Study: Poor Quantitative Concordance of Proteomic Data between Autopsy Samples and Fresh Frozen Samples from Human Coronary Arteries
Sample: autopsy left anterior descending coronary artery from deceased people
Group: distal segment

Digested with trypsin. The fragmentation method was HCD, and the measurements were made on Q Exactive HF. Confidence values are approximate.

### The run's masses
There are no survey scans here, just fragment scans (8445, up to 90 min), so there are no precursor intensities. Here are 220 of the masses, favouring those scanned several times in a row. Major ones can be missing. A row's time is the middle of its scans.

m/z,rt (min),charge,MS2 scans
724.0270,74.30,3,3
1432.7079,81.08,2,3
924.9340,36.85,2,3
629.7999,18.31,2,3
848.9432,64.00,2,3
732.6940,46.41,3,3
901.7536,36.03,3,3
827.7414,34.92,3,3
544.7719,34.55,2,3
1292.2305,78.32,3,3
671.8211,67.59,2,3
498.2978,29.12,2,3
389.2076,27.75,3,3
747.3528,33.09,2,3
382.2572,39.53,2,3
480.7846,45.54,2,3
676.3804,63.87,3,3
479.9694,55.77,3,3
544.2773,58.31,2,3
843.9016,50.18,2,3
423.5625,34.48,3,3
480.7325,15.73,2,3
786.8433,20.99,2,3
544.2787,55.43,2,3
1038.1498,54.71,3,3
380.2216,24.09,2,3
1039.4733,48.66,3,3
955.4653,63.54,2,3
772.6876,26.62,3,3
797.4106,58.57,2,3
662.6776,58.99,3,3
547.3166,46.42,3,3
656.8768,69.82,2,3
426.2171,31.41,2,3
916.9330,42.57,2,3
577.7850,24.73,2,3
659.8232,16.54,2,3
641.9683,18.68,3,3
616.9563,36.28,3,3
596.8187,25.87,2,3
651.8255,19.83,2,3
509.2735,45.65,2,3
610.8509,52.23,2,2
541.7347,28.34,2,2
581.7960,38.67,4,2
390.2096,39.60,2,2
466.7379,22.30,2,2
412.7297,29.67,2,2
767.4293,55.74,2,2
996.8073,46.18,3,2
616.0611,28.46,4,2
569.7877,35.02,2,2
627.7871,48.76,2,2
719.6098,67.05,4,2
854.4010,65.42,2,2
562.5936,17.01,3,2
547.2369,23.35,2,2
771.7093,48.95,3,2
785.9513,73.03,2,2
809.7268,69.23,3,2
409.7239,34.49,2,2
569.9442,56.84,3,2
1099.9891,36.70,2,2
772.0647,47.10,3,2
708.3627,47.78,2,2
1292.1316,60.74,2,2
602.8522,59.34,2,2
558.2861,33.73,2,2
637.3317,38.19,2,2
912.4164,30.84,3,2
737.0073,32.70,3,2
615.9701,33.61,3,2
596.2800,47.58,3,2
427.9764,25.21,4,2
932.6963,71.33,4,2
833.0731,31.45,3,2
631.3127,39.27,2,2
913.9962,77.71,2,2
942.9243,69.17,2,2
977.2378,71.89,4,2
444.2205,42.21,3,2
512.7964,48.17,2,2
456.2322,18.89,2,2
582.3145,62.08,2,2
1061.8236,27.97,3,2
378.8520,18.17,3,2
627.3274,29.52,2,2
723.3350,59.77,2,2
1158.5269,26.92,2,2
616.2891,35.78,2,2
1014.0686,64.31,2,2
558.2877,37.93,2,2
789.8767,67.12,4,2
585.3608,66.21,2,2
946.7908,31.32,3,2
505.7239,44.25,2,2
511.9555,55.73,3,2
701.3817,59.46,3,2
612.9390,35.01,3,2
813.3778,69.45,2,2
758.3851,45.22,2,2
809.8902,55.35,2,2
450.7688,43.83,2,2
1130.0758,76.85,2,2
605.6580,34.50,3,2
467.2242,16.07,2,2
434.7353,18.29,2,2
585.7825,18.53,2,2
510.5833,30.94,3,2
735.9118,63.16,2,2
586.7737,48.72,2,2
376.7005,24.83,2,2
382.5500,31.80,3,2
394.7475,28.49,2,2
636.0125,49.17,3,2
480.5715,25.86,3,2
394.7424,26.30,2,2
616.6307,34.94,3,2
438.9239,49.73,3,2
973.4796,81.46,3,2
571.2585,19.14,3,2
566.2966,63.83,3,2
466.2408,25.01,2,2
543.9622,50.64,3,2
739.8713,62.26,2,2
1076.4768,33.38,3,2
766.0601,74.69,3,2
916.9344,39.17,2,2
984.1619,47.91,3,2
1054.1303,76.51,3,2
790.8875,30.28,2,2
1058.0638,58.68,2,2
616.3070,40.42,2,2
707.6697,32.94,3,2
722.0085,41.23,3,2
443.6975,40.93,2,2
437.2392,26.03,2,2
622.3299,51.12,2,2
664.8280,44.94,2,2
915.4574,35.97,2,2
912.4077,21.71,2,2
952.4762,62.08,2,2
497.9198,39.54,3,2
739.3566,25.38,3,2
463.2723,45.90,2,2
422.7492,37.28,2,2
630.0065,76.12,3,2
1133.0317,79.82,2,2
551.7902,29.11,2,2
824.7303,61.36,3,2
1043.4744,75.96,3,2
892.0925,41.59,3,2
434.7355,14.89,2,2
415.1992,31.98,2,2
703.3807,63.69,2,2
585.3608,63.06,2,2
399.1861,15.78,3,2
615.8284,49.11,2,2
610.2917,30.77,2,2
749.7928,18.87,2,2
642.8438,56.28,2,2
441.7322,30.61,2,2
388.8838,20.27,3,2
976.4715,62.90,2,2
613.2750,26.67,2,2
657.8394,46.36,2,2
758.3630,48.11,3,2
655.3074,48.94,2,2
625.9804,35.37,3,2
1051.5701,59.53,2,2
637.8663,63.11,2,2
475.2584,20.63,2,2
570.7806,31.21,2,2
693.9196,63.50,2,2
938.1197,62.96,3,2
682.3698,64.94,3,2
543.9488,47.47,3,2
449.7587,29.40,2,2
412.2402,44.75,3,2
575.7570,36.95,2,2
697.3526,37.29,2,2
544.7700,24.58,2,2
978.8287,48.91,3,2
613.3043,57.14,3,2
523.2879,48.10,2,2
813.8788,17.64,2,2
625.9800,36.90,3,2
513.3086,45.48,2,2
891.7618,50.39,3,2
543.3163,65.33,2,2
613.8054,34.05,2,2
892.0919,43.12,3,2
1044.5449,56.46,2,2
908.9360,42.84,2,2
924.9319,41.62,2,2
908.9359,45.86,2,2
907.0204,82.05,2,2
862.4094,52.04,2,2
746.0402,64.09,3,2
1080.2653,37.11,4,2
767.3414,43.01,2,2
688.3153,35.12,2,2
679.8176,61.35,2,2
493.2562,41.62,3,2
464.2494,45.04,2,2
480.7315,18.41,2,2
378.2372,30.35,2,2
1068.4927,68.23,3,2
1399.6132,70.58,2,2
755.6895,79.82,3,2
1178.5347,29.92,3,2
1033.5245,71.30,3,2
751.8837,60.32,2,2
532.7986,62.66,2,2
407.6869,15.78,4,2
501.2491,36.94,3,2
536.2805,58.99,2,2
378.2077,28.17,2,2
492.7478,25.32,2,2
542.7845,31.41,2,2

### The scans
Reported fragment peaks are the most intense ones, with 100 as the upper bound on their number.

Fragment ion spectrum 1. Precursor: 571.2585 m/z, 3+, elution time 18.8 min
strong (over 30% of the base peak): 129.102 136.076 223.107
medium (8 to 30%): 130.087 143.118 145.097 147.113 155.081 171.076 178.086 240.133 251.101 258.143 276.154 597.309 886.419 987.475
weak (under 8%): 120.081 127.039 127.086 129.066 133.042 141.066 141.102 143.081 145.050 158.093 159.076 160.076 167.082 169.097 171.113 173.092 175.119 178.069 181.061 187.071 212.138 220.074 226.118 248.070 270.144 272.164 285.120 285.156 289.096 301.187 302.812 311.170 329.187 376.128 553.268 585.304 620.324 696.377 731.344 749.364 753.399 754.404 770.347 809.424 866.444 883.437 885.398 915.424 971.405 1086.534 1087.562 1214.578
Peptide: SYSC(+57.02)QVTHEGSTVEK
Confidence in the match: 0.99
Not ruled out: n/a
Ions assigned: 147.113 [y1 +K], 276.154 [y2 +E], 620.324 [y6], 749.364 [y7 +E], 886.419 [y8 +H], 987.475 [y9 +T], 1086.534 [y10 +V], 1214.578 [y11 +Q], 731.344 [y13++ +SC(+57.02)], 251.101 [b2 +SY], 129.102 [y1-H2O], 130.087 [y1-NH3], 258.143 [y2-H2O], 223.107 [a2], 159.076 [int. EG-CO], 187.071 [int. EG], 220.074 [int. SC(+57.02)-CO], 248.070 [int. SC(+57.02)], 289.096 [int. C(+57.02)Q], 376.128 [int. SC(+57.02)Q], 133.042 [C(cam) immonium], 136.076 [Y immonium]

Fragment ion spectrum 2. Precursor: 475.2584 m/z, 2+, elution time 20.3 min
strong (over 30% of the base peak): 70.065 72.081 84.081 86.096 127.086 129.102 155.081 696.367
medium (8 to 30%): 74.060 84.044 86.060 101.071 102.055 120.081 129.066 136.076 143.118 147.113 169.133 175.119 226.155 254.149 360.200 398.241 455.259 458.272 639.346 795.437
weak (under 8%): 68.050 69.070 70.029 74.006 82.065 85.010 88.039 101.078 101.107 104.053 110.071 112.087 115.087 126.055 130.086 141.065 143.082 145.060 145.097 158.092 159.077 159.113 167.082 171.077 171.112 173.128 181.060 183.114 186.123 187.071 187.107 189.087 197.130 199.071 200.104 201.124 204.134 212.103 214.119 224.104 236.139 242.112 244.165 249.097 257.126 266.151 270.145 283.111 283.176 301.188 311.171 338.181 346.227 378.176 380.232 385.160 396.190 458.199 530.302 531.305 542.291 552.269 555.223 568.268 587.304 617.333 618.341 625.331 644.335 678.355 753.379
Peptide: GPVGPSGPPGK
Confidence in the match: 0.99
Not ruled out: n/a
Ions assigned: 147.113 [y1 +K], 204.134 [y2 +G], 301.188 [y3 +P], 398.241 [y4 +P], 455.259 [y5 +G], 542.291 [y6 +S], 639.346 [y7 +P], 696.367 [y8 +G], 795.437 [y9 +V], 155.081 [b2 +GP], 254.149 [b3 +V], 311.171 [b4 +G], 552.269 [b7 +PSG], 129.102 [y1-H2O], 130.086 [y1-NH3], 186.123 [y2-H2O], 187.107 [y2-NH3], 283.176 [y3-H2O], 380.232 [y4-H2O], 678.355 [y8-H2O], 236.139 [b3-H2O], 127.086 [a2], 226.155 [a3], 145.060 [int. SG], 169.133 [int. PV-CO], 197.130 [int. PV], 224.104 [int. GPS-H2O], 242.112 [int. GPS], 70.065 [P immonium], 72.081 [V immonium], 84.081 [K-NH3 immonium], 101.107 [K immonium]

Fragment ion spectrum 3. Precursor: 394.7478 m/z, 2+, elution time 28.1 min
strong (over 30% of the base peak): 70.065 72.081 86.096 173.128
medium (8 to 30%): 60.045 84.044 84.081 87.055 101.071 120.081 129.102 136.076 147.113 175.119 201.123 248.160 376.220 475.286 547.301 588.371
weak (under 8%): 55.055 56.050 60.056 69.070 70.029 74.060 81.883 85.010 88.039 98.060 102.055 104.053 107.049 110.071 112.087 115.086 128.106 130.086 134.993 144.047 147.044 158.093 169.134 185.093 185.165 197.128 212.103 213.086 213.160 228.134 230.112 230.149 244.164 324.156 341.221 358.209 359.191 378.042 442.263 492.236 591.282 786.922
Peptide: SLLVQTK
Confidence in the match: 0.99
Not ruled out: n/a
Ions assigned: 147.113 [y1 +K], 248.160 [y2 +T], 376.220 [y3 +Q], 475.286 [y4 +V], 588.371 [y5 +L], 201.123 [b2 +SL], 129.102 [y1-H2O], 130.086 [y1-NH3], 230.149 [y2-H2O], 358.209 [y3-H2O], 359.191 [y3-NH3], 60.045 [a1], 173.128 [a2], 185.165 [int. LV-CO], 212.103 [int. QT-H2O], 213.160 [int. LV], 228.134 [int. VQ], 230.112 [int. QT], 341.221 [int. LVQ], 442.263 [int. LVQT], 72.081 [V immonium], 74.060 [T immonium], 84.044 [Q-NH3 immonium], 84.081 [K-NH3 immonium], 86.096 [L/I immonium], 101.071 [Q immonium]

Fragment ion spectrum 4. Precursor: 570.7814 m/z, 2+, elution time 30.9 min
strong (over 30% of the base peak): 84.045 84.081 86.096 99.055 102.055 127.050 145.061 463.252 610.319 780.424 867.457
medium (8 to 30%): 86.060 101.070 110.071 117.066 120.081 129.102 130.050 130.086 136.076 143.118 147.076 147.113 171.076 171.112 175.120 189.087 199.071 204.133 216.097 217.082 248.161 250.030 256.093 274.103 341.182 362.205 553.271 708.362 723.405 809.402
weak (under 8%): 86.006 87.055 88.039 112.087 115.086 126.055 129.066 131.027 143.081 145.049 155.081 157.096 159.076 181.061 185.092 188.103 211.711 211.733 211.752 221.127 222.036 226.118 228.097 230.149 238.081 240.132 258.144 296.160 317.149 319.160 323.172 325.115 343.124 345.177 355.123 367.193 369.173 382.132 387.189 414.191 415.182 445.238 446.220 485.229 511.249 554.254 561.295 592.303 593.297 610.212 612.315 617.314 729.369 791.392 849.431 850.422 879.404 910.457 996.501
Peptide: GSESGIFTNTK
Confidence in the match: 0.99
Not ruled out: n/a
Ions assigned: 147.113 [y1 +K], 248.161 [y2 +T], 362.205 [y3 +N], 463.252 [y4 +T], 610.319 [y5 +F], 723.405 [y6 +I], 780.424 [y7 +G], 867.457 [y8 +S], 996.501 [y9 +E], 145.061 [b2 +GS], 274.103 [b3 +E], 129.102 [y1-H2O], 130.086 [y1-NH3], 230.149 [y2-H2O], 345.177 [y3-NH3], 445.238 [y4-H2O], 446.220 [y4-NH3], 592.303 [y5-H2O], 593.297 [y5-NH3], 127.050 [b2-H2O], 256.093 [b3-H2O], 343.124 [b4-H2O], 117.066 [a2], 143.118 [int. GI-CO], 171.112 [int. GI], 188.103 [int. TN-CO], 189.087 [int. SE-CO], 199.071 [int. SE-H2O], 216.097 [int. TN], 217.082 [int. SE], 240.132 [int. SGI-H2O], 258.144 [int. SGI], 317.149 [int. TNT], 387.189 [int. ESGI], 84.045 [E-H2O immonium], 84.081 [K-NH3 immonium], 86.096 [L/I immonium], 87.055 [N immonium], 102.055 [E immonium], 120.081 [F immonium]

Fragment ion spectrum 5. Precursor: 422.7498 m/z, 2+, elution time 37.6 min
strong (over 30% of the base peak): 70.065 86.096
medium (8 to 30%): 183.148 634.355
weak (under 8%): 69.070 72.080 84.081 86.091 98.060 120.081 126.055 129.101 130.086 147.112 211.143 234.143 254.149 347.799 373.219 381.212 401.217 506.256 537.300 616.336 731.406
Peptide: IPPGVFSK
Confidence in the match: 0.99
Not ruled out: n/a
Ions assigned: 147.112 [y1 +K], 234.143 [y2 +S], 381.212 [y3 +F], 537.300 [y5 +GV], 634.355 [y6 +P], 731.406 [y7 +P], 211.143 [b2 +IP], 129.101 [y1-H2O], 130.086 [y1-NH3], 616.336 [y6-H2O], 183.148 [a2], 254.149 [int. PGV], 401.217 [int. PGVF], 70.065 [P immonium], 72.080 [V immonium], 84.081 [K-NH3 immonium], 86.096 [L/I immonium], 120.081 [F immonium]

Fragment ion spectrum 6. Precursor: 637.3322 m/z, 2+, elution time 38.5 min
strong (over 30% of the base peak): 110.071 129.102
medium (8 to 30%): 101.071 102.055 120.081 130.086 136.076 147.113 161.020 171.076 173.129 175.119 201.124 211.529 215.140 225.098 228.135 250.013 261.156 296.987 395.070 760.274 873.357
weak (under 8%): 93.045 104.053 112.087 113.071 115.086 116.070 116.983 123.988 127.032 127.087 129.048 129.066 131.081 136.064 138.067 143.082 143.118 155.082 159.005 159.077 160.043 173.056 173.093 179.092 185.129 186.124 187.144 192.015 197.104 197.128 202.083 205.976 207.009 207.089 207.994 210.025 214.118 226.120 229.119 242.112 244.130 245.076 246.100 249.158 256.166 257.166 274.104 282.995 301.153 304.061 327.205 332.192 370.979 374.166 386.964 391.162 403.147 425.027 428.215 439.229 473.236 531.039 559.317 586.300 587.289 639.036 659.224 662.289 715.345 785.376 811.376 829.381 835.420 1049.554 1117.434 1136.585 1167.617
Peptide: HSTIFENLANK
Confidence in the match: 0.99
Not ruled out: n/a
Ions assigned: 147.113 [y1 +K], 261.156 [y2 +N], 332.192 [y3 +A], 559.317 [y5 +NL], 835.420 [y7 +FE], 1049.554 [y9 +TI], 1136.585 [y10 +S], 225.098 [b2 +HS], 439.229 [b4 +TI], 586.300 [b5 +F], 715.345 [b6 +E], 829.381 [b7 +N], 129.102 [y1-H2O], 130.086 [y1-NH3], 244.130 [y2-NH3], 207.089 [b2-H2O], 811.376 [b7-H2O], 197.104 [a2], 391.162 [int. FEN], 428.215 [int. ENLA], 102.055 [E immonium], 110.071 [H immonium], 120.081 [F immonium]

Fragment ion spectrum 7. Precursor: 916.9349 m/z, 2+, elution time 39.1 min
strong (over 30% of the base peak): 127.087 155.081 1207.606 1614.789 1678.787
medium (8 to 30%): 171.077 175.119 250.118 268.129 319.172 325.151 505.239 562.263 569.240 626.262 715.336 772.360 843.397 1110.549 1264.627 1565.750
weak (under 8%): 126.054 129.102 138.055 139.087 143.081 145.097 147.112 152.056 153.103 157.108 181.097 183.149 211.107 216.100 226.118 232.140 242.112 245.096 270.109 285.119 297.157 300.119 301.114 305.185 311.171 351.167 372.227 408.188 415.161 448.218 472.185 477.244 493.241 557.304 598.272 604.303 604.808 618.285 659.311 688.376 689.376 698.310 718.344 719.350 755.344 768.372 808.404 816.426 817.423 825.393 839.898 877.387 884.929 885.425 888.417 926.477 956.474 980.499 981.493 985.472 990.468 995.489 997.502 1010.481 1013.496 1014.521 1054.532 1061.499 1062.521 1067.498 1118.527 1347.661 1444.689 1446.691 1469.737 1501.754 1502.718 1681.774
Peptide: GPP(+15.99)GPM(+15.99)GPPGLAGPP(+15.99)GESGR
Confidence in the match: 0.65
Not ruled out: GPP(+15.99)GP(+15.99)MGPPGLAGPP(+15.99)GESGR (confidence 0.20)
Ions assigned for the leading candidate: 175.119 [y1 +R], 232.140 [y2 +G], 319.172 [y3 +S], 448.218 [y4 +E], 505.239 [y5 +G], 618.285 [y6 +P(+15.99)], 715.336 [y7 +P], 772.360 [y8 +G], 843.397 [y9 +A], 956.474 [y10 +L], 1013.496 [y11 +G], 1110.549 [y12 +P], 1207.606 [y13 +P], 604.303 [y13++], 1264.627 [y14 +G], 1565.750 [y17 +GPM(+15.99)], 1678.787 [y18 +P(+15.99)], 839.898 [y18++], 888.417 [y19++ +P], 155.081 [b2 +GP], 268.129 [b3 +P(+15.99)], 325.151 [b4 +G], 569.240 [b6 +PM(+15.99)], 626.262 [b7 +G], 877.387 [b10 +PPG], 990.468 [b11 +L], 1061.499 [b12 +A], 1118.527 [b13 +G], 157.108 [y1-H2O], 698.310 [y7-NH3], 755.344 [y8-NH3], 825.393 [y9-H2O], 995.489 [y11-H2O], 1347.661 [y15-CH4SO], 1614.789 [y18-CH4SO], 250.118 [b3-H2O], 562.263 [b7-CH4SO], 659.311 [b8-CH4SO], 926.477 [b11-CH4SO], 1054.532 [b13-CH4SO], 127.087 [a2], 297.157 [a4], 884.929 [precursor-CH4SO++], 143.081 [int. P(+15.99)G-CO], 171.077 [int. P(+15.99)G], 211.107 [int. PP(+15.99)], 226.118 [int. AGP], 245.096 [int. PM(+15.99)], 300.119 [int. P(+15.99)GE], 415.161 [int. P(+15.99)GPM(+15.99)], 472.185 [int. P(+15.99)GPM(+15.99)G], 604.808 [y13++ M+1], 885.425 [precursor-CH4SO++ M+1]

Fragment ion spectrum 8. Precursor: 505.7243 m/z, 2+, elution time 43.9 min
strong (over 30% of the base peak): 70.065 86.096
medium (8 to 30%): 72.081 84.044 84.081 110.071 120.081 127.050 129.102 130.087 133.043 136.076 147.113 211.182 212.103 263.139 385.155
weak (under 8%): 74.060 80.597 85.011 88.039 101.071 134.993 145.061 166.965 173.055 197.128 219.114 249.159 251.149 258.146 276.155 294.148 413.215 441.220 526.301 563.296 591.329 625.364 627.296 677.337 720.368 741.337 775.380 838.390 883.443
Peptide: GDPNWFM(+15.99)K
Confidence in the match: 0.99
Not ruled out: n/a
Ions assigned: 147.113 [y1 +K], 294.148 [y2 +M(+15.99)], 441.220 [y3 +F], 627.296 [y4 +W], 741.337 [y5 +N], 838.390 [y6 +P], 173.055 [b2 +GD], 129.102 [y1-H2O], 130.087 [y1-NH3], 563.296 [y4-CH4SO], 677.337 [y5-CH4SO], 145.061 [a2], 70.065 [P immonium], 84.081 [K-NH3 immonium], 88.039 [D immonium], 120.081 [F immonium]

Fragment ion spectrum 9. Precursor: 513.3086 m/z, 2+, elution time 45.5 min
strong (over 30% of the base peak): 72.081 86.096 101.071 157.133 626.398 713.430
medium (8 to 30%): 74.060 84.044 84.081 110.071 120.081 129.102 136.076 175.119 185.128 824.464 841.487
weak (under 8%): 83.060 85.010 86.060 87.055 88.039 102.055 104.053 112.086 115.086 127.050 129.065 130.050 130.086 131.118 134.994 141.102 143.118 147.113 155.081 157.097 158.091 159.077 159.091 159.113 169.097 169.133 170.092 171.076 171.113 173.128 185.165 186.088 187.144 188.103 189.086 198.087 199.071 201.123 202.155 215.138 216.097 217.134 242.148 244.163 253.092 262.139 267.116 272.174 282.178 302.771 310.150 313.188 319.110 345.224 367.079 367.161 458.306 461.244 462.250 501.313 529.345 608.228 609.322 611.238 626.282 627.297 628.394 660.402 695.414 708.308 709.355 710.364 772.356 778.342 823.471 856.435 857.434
Peptide: ALQSPALGLR
Confidence in the match: 0.99
Not ruled out: n/a
Ions assigned: 175.119 [y1 +R], 345.224 [y3 +GL], 458.306 [y4 +L], 529.345 [y5 +A], 626.398 [y6 +P], 713.430 [y7 +S], 841.487 [y8 +Q], 185.128 [b2 +AL], 313.188 [b3 +Q], 158.091 [y1-NH3], 695.414 [y7-H2O], 823.471 [y8-H2O], 824.464 [y8-NH3], 157.133 [a2], 141.102 [int. PA-CO], 143.118 [int. LG-CO], 169.097 [int. PA], 171.113 [int. LG], 188.103 [int. QS-CO], 198.087 [int. QS-H2O], 216.097 [int. QS], 242.148 [int. LQ], 84.044 [Q-NH3 immonium], 86.096 [L/I immonium], 101.071 [Q immonium], 112.086 [R-NH3 immonium]

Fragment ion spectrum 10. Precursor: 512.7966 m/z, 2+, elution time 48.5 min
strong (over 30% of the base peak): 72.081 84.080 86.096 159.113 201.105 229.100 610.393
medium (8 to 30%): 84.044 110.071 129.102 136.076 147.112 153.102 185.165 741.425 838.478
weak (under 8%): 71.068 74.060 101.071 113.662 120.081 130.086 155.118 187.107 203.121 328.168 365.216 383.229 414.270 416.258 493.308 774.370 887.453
Peptide: SVPMVPPGIK
Confidence in the match: 0.99
Not ruled out: n/a
Ions assigned: 147.112 [y1 +K], 414.270 [y4 +PGI], 610.393 [y6 +VP], 741.425 [y7 +M], 838.478 [y8 +P], 187.107 [b2 +SV], 129.102 [y1-H2O], 130.086 [y1-NH3], 159.113 [a2], 201.105 [int. PM-CO], 229.100 [int. PM], 328.168 [int. VPM], 365.216 [int. PPGI], 72.081 [V immonium], 84.080 [K-NH3 immonium], 86.096 [L/I immonium]

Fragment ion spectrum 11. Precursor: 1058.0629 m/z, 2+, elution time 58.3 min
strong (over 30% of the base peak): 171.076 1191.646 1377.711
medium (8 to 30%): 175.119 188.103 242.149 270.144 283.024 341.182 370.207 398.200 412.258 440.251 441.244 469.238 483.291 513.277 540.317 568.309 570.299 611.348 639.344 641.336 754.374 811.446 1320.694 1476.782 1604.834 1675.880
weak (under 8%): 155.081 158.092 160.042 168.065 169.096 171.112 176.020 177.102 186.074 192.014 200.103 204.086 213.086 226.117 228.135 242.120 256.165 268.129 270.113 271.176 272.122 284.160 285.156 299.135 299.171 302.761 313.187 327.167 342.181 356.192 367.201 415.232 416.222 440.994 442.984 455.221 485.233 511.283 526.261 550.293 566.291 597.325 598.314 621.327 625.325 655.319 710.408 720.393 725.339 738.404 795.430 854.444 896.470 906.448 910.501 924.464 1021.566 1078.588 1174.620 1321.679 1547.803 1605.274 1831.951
Peptide: GLP(+15.99)GVAGAVGEP(+15.99)GPLGIAGPP(+15.99)GAR
Confidence in the match: 0.75
Not ruled out: n/a
Ions assigned: 175.119 [y1 +R], 416.222 [y4 +P(+15.99)GA], 513.277 [y5 +P], 570.299 [y6 +G], 641.336 [y7 +A], 811.446 [y9 +GI], 1021.566 [y11 +PL], 1078.588 [y12 +G], 1191.646 [y13 +P(+15.99)], 1320.694 [y14 +E], 1377.711 [y15 +G], 1476.782 [y16 +V], 1547.803 [y17 +A], 1604.834 [y18 +G], 1675.880 [y19 +A], 1831.951 [y21 +GV], 171.112 [b2 +GL], 284.160 [b3 +P(+15.99)], 341.182 [b4 +G], 440.251 [b5 +V], 511.283 [b6 +A], 568.309 [b7 +G], 639.344 [b8 +A], 738.404 [b9 +V], 795.430 [b10 +G], 924.464 [b11 +E], 158.092 [y1-NH3], 1174.620 [y13-NH3], 550.293 [b7-H2O], 621.327 [b8-H2O], 720.393 [b9-H2O], 256.165 [a3], 313.187 [a4], 483.291 [a6], 611.348 [a8], 155.081 [int. GP], 171.076 [int. P(+15.99)G], 200.103 [int. AGA], 226.117 [int. AGP], 228.135 [int. GVA], 242.149 [int. GIA], 268.129 [int. P(+15.99)GP], 270.144 [int. P(+15.99)GV], 285.156 [int. GVAG], 299.171 [int. VAGA], 398.200 [int. P(+15.99)GVAG], 469.238 [int. P(+15.99)GVAGA]

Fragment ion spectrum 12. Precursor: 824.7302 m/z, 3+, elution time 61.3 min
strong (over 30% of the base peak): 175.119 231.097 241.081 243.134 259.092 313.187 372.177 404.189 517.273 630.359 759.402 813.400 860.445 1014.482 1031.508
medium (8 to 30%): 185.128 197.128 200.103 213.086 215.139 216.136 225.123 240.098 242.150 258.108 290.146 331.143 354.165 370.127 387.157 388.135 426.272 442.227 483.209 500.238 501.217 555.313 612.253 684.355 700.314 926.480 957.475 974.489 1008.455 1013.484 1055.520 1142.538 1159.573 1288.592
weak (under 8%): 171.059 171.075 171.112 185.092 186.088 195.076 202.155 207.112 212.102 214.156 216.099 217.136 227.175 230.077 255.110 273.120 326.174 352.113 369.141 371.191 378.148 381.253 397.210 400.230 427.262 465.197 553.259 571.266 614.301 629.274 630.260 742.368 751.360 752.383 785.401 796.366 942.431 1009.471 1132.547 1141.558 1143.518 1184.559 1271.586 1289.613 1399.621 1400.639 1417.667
Peptide: IAQLEEELEEEQGNTELINDR
Confidence in the match: 0.99
Not ruled out: n/a
Ions assigned: 175.119 [y1 +R], 290.146 [y2 +D], 404.189 [y3 +N], 517.273 [y4 +I], 630.359 [y5 +L], 759.402 [y6 +E], 860.445 [y7 +T], 974.489 [y8 +N], 1031.508 [y9 +G], 1159.573 [y10 +Q], 1417.667 [y12 +EE], 185.128 [b2 +IA], 313.187 [b3 +Q], 426.272 [b4 +L], 555.313 [b5 +E], 684.355 [b6 +E], 813.400 [b7 +E], 926.480 [b8 +L], 1055.520 [b9 +E], 1184.559 [b10 +E], 273.120 [y2-NH3], 387.157 [y3-NH3], 742.368 [y6-NH3], 957.475 [y8-NH3], 1014.482 [y9-NH3], 1141.558 [y10-H2O], 1142.538 [y10-NH3], 1271.586 [y11-NH3], 1400.639 [y12-NH3], 796.366 [b7-NH3], 785.401 [a7], 186.088 [int. QG], 200.103 [int. AQ], 213.086 [int. TE-H2O], 214.156 [int. QL-CO], 215.139 [int. LE-CO], 216.099 [int. NT], 225.123 [int. LE-H2O], 227.175 [int. LI], 230.077 [int. ND], 231.097 [int. TE], 240.098 [int. EQ-H2O], 241.081 [int. EE-H2O], 242.150 [int. QL], 243.134 [int. LE], 258.108 [int. EQ], 259.092 [int. EE], 354.165 [int. LEE-H2O], 370.127 [int. EEE-H2O], 371.191 [int. QLE], 372.177 [int. LEE], 388.135 [int. EEE], 442.227 [int. AQLE], 500.238 [int. QLEE], 501.217 [int. LEEE]

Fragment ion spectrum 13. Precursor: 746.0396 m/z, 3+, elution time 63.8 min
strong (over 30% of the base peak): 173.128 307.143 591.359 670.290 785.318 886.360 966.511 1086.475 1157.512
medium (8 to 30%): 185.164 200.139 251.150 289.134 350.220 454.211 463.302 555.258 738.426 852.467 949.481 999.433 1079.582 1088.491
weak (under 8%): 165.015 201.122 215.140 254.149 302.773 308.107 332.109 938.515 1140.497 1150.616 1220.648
Peptide: VIHLQFNNIASITDDTFC(+57.02)K
Confidence in the match: 0.99
Not ruled out: n/a
Ions assigned: 307.143 [y2 +C(+57.02)K], 454.211 [y3 +F], 555.258 [y4 +T], 670.290 [y5 +D], 785.318 [y6 +D], 886.360 [y7 +T], 999.433 [y8 +I], 1086.475 [y9 +S], 1157.512 [y10 +A], 350.220 [b3 +VIH], 463.302 [b4 +L], 591.359 [b5 +Q], 738.426 [b6 +F], 852.467 [b7 +N], 966.511 [b8 +N], 289.134 [y2-H2O], 1140.497 [y10-NH3], 949.481 [b8-NH3], 1220.648 [b11-NH3], 185.164 [a2], 938.515 [a8], 173.128 [int. SI-CO], 201.122 [int. SI], 215.140 [int. IT], 251.150 [int. IH], 308.107 [int. FC(+57.02)], 332.109 [int. TDD]

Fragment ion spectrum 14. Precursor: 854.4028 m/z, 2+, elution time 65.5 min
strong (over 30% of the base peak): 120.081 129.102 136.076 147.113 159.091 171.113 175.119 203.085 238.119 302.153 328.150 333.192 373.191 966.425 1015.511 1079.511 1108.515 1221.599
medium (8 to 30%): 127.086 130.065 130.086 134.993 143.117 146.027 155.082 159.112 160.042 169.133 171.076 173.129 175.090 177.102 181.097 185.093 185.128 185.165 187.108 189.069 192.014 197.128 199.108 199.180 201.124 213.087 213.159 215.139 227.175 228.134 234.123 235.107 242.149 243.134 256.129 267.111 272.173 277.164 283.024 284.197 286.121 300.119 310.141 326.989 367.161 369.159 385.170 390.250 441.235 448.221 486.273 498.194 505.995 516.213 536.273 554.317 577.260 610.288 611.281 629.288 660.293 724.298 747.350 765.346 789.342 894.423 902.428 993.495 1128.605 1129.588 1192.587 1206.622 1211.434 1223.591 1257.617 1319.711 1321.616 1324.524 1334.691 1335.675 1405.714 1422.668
Peptide: MGPTELLIEM(+15.99)EDWK
Confidence in the match: 0.99
Not ruled out: n/a
Ions assigned: 147.113 [y1 +K], 333.192 [y2 +W], 448.221 [y3 +D], 577.260 [y4 +E], 724.298 [y5 +M(+15.99)], 966.425 [y7 +IE], 1079.511 [y8 +L], 1192.587 [y9 +L], 1321.616 [y10 +E], 1422.668 [y11 +T], 189.069 [b2 +MG], 286.121 [b3 +P], 516.213 [b5 +TE], 629.288 [b6 +L], 129.102 [y1-H2O], 130.086 [y1-NH3], 789.342 [y6-CH4SO], 902.428 [y7-CH4SO], 1015.511 [y8-CH4SO], 369.159 [b4-H2O], 498.194 [b5-H2O], 611.281 [b6-H2O], 159.091 [W immonium]

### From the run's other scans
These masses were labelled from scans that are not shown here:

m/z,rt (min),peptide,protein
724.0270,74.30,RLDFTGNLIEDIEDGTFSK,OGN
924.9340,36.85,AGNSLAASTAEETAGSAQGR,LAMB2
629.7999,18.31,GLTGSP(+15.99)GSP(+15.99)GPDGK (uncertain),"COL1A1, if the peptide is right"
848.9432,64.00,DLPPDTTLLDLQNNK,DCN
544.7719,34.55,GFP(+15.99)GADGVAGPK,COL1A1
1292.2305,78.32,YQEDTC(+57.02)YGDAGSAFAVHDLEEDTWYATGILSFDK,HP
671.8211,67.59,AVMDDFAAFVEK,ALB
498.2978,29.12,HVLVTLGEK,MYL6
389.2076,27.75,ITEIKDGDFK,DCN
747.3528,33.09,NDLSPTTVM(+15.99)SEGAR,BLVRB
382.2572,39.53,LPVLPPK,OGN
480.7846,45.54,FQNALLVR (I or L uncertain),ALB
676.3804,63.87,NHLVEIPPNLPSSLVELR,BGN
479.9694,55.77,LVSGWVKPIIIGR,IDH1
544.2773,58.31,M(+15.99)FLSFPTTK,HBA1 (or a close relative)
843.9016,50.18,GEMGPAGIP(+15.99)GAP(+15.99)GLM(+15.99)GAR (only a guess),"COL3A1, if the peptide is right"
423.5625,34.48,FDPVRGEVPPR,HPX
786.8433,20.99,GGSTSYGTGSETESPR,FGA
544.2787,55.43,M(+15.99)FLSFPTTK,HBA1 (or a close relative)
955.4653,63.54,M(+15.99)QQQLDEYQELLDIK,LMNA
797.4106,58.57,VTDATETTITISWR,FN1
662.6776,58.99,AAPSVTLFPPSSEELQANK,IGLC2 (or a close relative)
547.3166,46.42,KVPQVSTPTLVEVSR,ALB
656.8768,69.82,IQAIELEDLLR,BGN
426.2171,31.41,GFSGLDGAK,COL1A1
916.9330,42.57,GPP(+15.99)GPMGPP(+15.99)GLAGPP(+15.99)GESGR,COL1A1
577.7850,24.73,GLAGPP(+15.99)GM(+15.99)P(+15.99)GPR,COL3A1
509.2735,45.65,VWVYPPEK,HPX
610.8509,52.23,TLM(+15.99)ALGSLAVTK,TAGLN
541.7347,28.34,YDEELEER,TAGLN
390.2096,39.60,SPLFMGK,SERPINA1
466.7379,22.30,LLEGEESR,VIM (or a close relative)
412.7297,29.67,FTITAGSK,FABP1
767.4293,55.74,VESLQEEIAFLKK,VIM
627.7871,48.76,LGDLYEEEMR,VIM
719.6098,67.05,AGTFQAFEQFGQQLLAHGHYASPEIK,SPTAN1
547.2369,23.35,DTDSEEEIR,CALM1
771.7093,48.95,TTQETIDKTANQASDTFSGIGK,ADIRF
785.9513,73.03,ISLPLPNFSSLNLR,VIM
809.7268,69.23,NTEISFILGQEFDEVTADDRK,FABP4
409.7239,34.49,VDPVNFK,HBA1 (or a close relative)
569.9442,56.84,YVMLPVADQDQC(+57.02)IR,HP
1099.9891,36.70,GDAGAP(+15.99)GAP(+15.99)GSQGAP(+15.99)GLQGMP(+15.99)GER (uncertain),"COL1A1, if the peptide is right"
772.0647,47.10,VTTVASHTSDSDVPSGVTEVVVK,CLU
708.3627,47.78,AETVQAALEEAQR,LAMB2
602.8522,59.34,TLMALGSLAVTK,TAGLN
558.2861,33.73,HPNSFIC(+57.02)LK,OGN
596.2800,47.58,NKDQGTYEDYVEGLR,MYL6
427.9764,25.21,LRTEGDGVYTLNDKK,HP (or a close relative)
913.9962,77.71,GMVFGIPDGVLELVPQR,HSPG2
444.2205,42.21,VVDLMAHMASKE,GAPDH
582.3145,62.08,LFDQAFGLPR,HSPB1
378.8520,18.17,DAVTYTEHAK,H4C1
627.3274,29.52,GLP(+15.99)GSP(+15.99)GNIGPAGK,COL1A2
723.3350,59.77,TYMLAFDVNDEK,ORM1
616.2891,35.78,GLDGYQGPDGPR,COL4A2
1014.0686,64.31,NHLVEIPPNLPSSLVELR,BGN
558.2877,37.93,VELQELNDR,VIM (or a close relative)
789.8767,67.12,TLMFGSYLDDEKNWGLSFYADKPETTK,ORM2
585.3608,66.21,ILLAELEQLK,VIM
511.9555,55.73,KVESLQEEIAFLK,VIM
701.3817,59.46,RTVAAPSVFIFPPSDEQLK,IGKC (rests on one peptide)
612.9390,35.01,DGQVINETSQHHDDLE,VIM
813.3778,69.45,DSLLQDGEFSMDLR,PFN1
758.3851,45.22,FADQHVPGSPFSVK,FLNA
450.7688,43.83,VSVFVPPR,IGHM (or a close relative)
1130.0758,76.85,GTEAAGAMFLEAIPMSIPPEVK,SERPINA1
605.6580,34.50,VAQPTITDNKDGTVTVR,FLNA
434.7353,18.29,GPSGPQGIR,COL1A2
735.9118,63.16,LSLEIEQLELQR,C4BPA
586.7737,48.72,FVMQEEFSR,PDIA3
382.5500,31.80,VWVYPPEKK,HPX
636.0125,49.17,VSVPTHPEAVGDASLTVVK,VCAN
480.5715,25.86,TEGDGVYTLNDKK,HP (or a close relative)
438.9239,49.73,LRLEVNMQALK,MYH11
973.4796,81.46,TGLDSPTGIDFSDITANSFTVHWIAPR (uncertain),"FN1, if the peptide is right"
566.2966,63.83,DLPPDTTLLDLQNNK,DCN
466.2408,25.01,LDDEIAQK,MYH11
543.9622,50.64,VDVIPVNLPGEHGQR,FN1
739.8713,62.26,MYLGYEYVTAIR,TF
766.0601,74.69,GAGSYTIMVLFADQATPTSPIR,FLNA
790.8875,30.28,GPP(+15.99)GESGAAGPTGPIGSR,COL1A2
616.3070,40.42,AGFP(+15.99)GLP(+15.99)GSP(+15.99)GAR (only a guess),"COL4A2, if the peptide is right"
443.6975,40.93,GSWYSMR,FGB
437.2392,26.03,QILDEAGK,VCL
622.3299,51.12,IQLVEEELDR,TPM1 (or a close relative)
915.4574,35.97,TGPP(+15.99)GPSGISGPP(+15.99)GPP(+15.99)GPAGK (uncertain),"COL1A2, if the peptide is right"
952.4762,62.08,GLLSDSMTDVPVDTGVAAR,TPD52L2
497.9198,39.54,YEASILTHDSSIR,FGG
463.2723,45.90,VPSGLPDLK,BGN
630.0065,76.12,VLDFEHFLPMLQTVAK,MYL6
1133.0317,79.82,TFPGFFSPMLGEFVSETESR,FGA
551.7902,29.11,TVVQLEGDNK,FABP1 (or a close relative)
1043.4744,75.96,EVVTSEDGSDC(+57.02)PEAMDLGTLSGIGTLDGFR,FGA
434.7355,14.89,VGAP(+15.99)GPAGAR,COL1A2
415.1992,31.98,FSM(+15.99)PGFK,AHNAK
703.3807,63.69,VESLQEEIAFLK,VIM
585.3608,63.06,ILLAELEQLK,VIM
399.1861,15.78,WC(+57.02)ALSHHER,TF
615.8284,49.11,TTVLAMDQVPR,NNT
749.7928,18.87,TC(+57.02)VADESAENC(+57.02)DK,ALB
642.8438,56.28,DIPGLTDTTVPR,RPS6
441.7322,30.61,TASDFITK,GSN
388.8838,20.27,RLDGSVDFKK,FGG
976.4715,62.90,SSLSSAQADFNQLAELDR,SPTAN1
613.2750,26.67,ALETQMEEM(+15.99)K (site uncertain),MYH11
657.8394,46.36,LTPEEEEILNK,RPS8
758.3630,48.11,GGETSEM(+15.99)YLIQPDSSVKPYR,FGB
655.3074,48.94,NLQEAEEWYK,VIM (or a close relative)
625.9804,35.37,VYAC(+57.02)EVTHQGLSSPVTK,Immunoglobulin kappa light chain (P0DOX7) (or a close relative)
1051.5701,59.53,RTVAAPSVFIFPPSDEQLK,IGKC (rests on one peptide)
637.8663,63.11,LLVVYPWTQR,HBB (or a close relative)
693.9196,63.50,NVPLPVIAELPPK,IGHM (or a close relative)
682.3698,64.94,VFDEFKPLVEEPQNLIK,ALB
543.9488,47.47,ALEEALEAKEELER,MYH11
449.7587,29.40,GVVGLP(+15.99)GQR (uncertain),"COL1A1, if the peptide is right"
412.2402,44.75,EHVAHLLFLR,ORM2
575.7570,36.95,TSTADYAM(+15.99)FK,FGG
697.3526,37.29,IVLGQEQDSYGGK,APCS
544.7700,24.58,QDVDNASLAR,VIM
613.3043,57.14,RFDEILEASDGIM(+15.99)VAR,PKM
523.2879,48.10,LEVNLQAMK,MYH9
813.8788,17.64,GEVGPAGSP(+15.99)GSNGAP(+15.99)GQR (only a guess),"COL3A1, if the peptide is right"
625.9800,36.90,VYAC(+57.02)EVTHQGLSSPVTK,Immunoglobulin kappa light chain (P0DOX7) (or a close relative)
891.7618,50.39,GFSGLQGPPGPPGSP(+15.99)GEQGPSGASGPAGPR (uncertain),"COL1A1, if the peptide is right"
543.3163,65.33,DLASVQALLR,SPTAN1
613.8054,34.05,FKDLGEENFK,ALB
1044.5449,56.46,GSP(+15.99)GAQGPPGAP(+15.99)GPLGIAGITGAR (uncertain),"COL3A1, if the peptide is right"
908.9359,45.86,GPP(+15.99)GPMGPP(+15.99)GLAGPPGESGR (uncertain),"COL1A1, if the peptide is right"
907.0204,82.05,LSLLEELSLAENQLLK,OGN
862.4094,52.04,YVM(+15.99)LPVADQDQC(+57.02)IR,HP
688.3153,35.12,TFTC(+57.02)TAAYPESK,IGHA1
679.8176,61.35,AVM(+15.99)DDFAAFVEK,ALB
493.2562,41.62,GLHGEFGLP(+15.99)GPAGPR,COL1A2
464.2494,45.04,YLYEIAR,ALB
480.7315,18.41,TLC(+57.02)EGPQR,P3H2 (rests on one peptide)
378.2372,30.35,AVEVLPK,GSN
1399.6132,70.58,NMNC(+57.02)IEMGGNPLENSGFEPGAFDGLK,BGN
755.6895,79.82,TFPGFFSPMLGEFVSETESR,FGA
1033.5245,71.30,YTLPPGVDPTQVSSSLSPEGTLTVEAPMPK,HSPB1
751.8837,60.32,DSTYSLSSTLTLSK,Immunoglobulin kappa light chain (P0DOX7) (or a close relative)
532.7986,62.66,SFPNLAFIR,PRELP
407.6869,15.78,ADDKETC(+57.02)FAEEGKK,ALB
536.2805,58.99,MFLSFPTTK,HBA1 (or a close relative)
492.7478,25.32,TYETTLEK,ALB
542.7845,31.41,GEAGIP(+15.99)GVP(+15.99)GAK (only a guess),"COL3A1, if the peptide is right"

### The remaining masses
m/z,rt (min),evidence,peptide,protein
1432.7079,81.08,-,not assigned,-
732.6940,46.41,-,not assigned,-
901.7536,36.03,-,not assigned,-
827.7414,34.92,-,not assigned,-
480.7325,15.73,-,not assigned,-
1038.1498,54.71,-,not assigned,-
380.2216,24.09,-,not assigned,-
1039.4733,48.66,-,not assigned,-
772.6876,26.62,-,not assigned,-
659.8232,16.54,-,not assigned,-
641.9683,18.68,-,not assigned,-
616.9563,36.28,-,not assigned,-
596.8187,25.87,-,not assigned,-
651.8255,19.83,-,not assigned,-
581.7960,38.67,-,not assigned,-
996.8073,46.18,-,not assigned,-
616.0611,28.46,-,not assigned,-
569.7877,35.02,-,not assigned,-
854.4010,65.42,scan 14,MGPTELLIEM(+15.99)EDWK,FGB
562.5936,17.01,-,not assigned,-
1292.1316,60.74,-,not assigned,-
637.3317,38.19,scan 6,HSTIFENLANK,TF
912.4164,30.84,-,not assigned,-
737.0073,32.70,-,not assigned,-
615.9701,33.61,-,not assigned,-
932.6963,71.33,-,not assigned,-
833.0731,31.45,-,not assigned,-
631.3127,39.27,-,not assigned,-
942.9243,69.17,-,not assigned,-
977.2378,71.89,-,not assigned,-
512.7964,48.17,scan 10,SVPMVPPGIK,LUM
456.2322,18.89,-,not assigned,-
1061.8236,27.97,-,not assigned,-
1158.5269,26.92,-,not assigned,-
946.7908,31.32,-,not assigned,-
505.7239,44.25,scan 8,GDPNWFM(+15.99)K,TAGLN
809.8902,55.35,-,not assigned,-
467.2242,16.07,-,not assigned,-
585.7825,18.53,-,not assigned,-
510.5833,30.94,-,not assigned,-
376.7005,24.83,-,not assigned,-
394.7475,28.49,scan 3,SLLVQTK,RPL3
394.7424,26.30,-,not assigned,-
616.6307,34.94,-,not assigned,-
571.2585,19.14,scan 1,SYSC(+57.02)QVTHEGSTVEK,IGLC2 (or a close relative)
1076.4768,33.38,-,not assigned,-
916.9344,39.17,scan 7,GPP(+15.99)GPM(+15.99)GPPGLAGPP(+15.99)GESGR (site uncertain),COL1A1
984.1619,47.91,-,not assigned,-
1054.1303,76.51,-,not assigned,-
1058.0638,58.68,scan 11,GLP(+15.99)GVAGAVGEP(+15.99)GPLGIAGPP(+15.99)GAR (uncertain),"COL1A2, if the peptide is right"
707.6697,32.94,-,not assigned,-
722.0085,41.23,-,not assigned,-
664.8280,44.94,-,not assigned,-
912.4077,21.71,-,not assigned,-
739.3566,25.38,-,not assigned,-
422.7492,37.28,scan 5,IPPGVFSK,PRELP
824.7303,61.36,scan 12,IAQLEEELEEEQGNTELINDR,MYH9
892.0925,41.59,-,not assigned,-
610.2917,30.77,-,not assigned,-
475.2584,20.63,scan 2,GPVGPSGPPGK,COL3A1
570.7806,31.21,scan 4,GSESGIFTNTK,FGA
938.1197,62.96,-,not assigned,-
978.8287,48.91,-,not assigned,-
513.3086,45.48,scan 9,ALQSPALGLR,IQGAP1
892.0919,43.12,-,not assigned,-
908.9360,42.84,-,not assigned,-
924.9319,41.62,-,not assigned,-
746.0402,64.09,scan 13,VIHLQFNNIASITDDTFC(+57.02)K,OGN
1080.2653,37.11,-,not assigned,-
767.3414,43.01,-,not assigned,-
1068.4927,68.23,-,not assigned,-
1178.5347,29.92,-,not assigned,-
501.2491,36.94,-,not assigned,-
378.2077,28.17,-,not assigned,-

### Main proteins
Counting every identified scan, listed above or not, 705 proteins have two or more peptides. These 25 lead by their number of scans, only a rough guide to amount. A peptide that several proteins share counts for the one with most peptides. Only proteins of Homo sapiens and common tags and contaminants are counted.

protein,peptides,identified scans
"Neuroblast differentiation-associated protein AHNAK (AHNAK, Q09666)",149,166
"Myosin-11 (MYH11, P35749)",99,153
"Albumin (ALB, P02768)",53,132
"Filamin-A (FLNA, P21333)",88,120
"Vimentin (VIM, P08670)",51,106
"Fibronectin (FN1, P02751)",61,92
"Collagen alpha-3(VI) chain (COL6A3, P12111)",75,91
"Tenascin-X (TNXB, P22105)",68,79
"Basement membrane-specific heparan sulfate proteoglycan core protein (HSPG2, P98160)",62,76
"Myosin-9 (MYH9, P35579)",53,70
"Serotransferrin (TF, P02787)",36,66
"Spectrin alpha chain, non-erythrocytic 1 (SPTAN1, Q13813)",61,64
"Collagen alpha-1(I) chain (COL1A1, P02452)",27,63
"Apolipoprotein B-100 (APOB, P04114)",55,61
"Fibrinogen beta chain (FGB, P02675)",34,61
"Tenascin (TNC, P24821)",46,60
"Plectin (PLEC, Q15149)",54,57
"Collagen alpha-2(I) chain (COL1A2, P08123)",35,55
"Versican core protein (VCAN, P13611)",43,53
"Haptoglobin (HP, P00738)",23,52
"Myosin-10 (MYH10, P35580)",42,51
"Prelamin-A/C (LMNA, P02545)",38,49
"Collagen alpha-1(III) chain (COL3A1, P02461)",26,44
"Fibrinogen alpha chain (FGA, P02671)",22,44
"Talin-1 (TLN1, Q9Y490)",38,42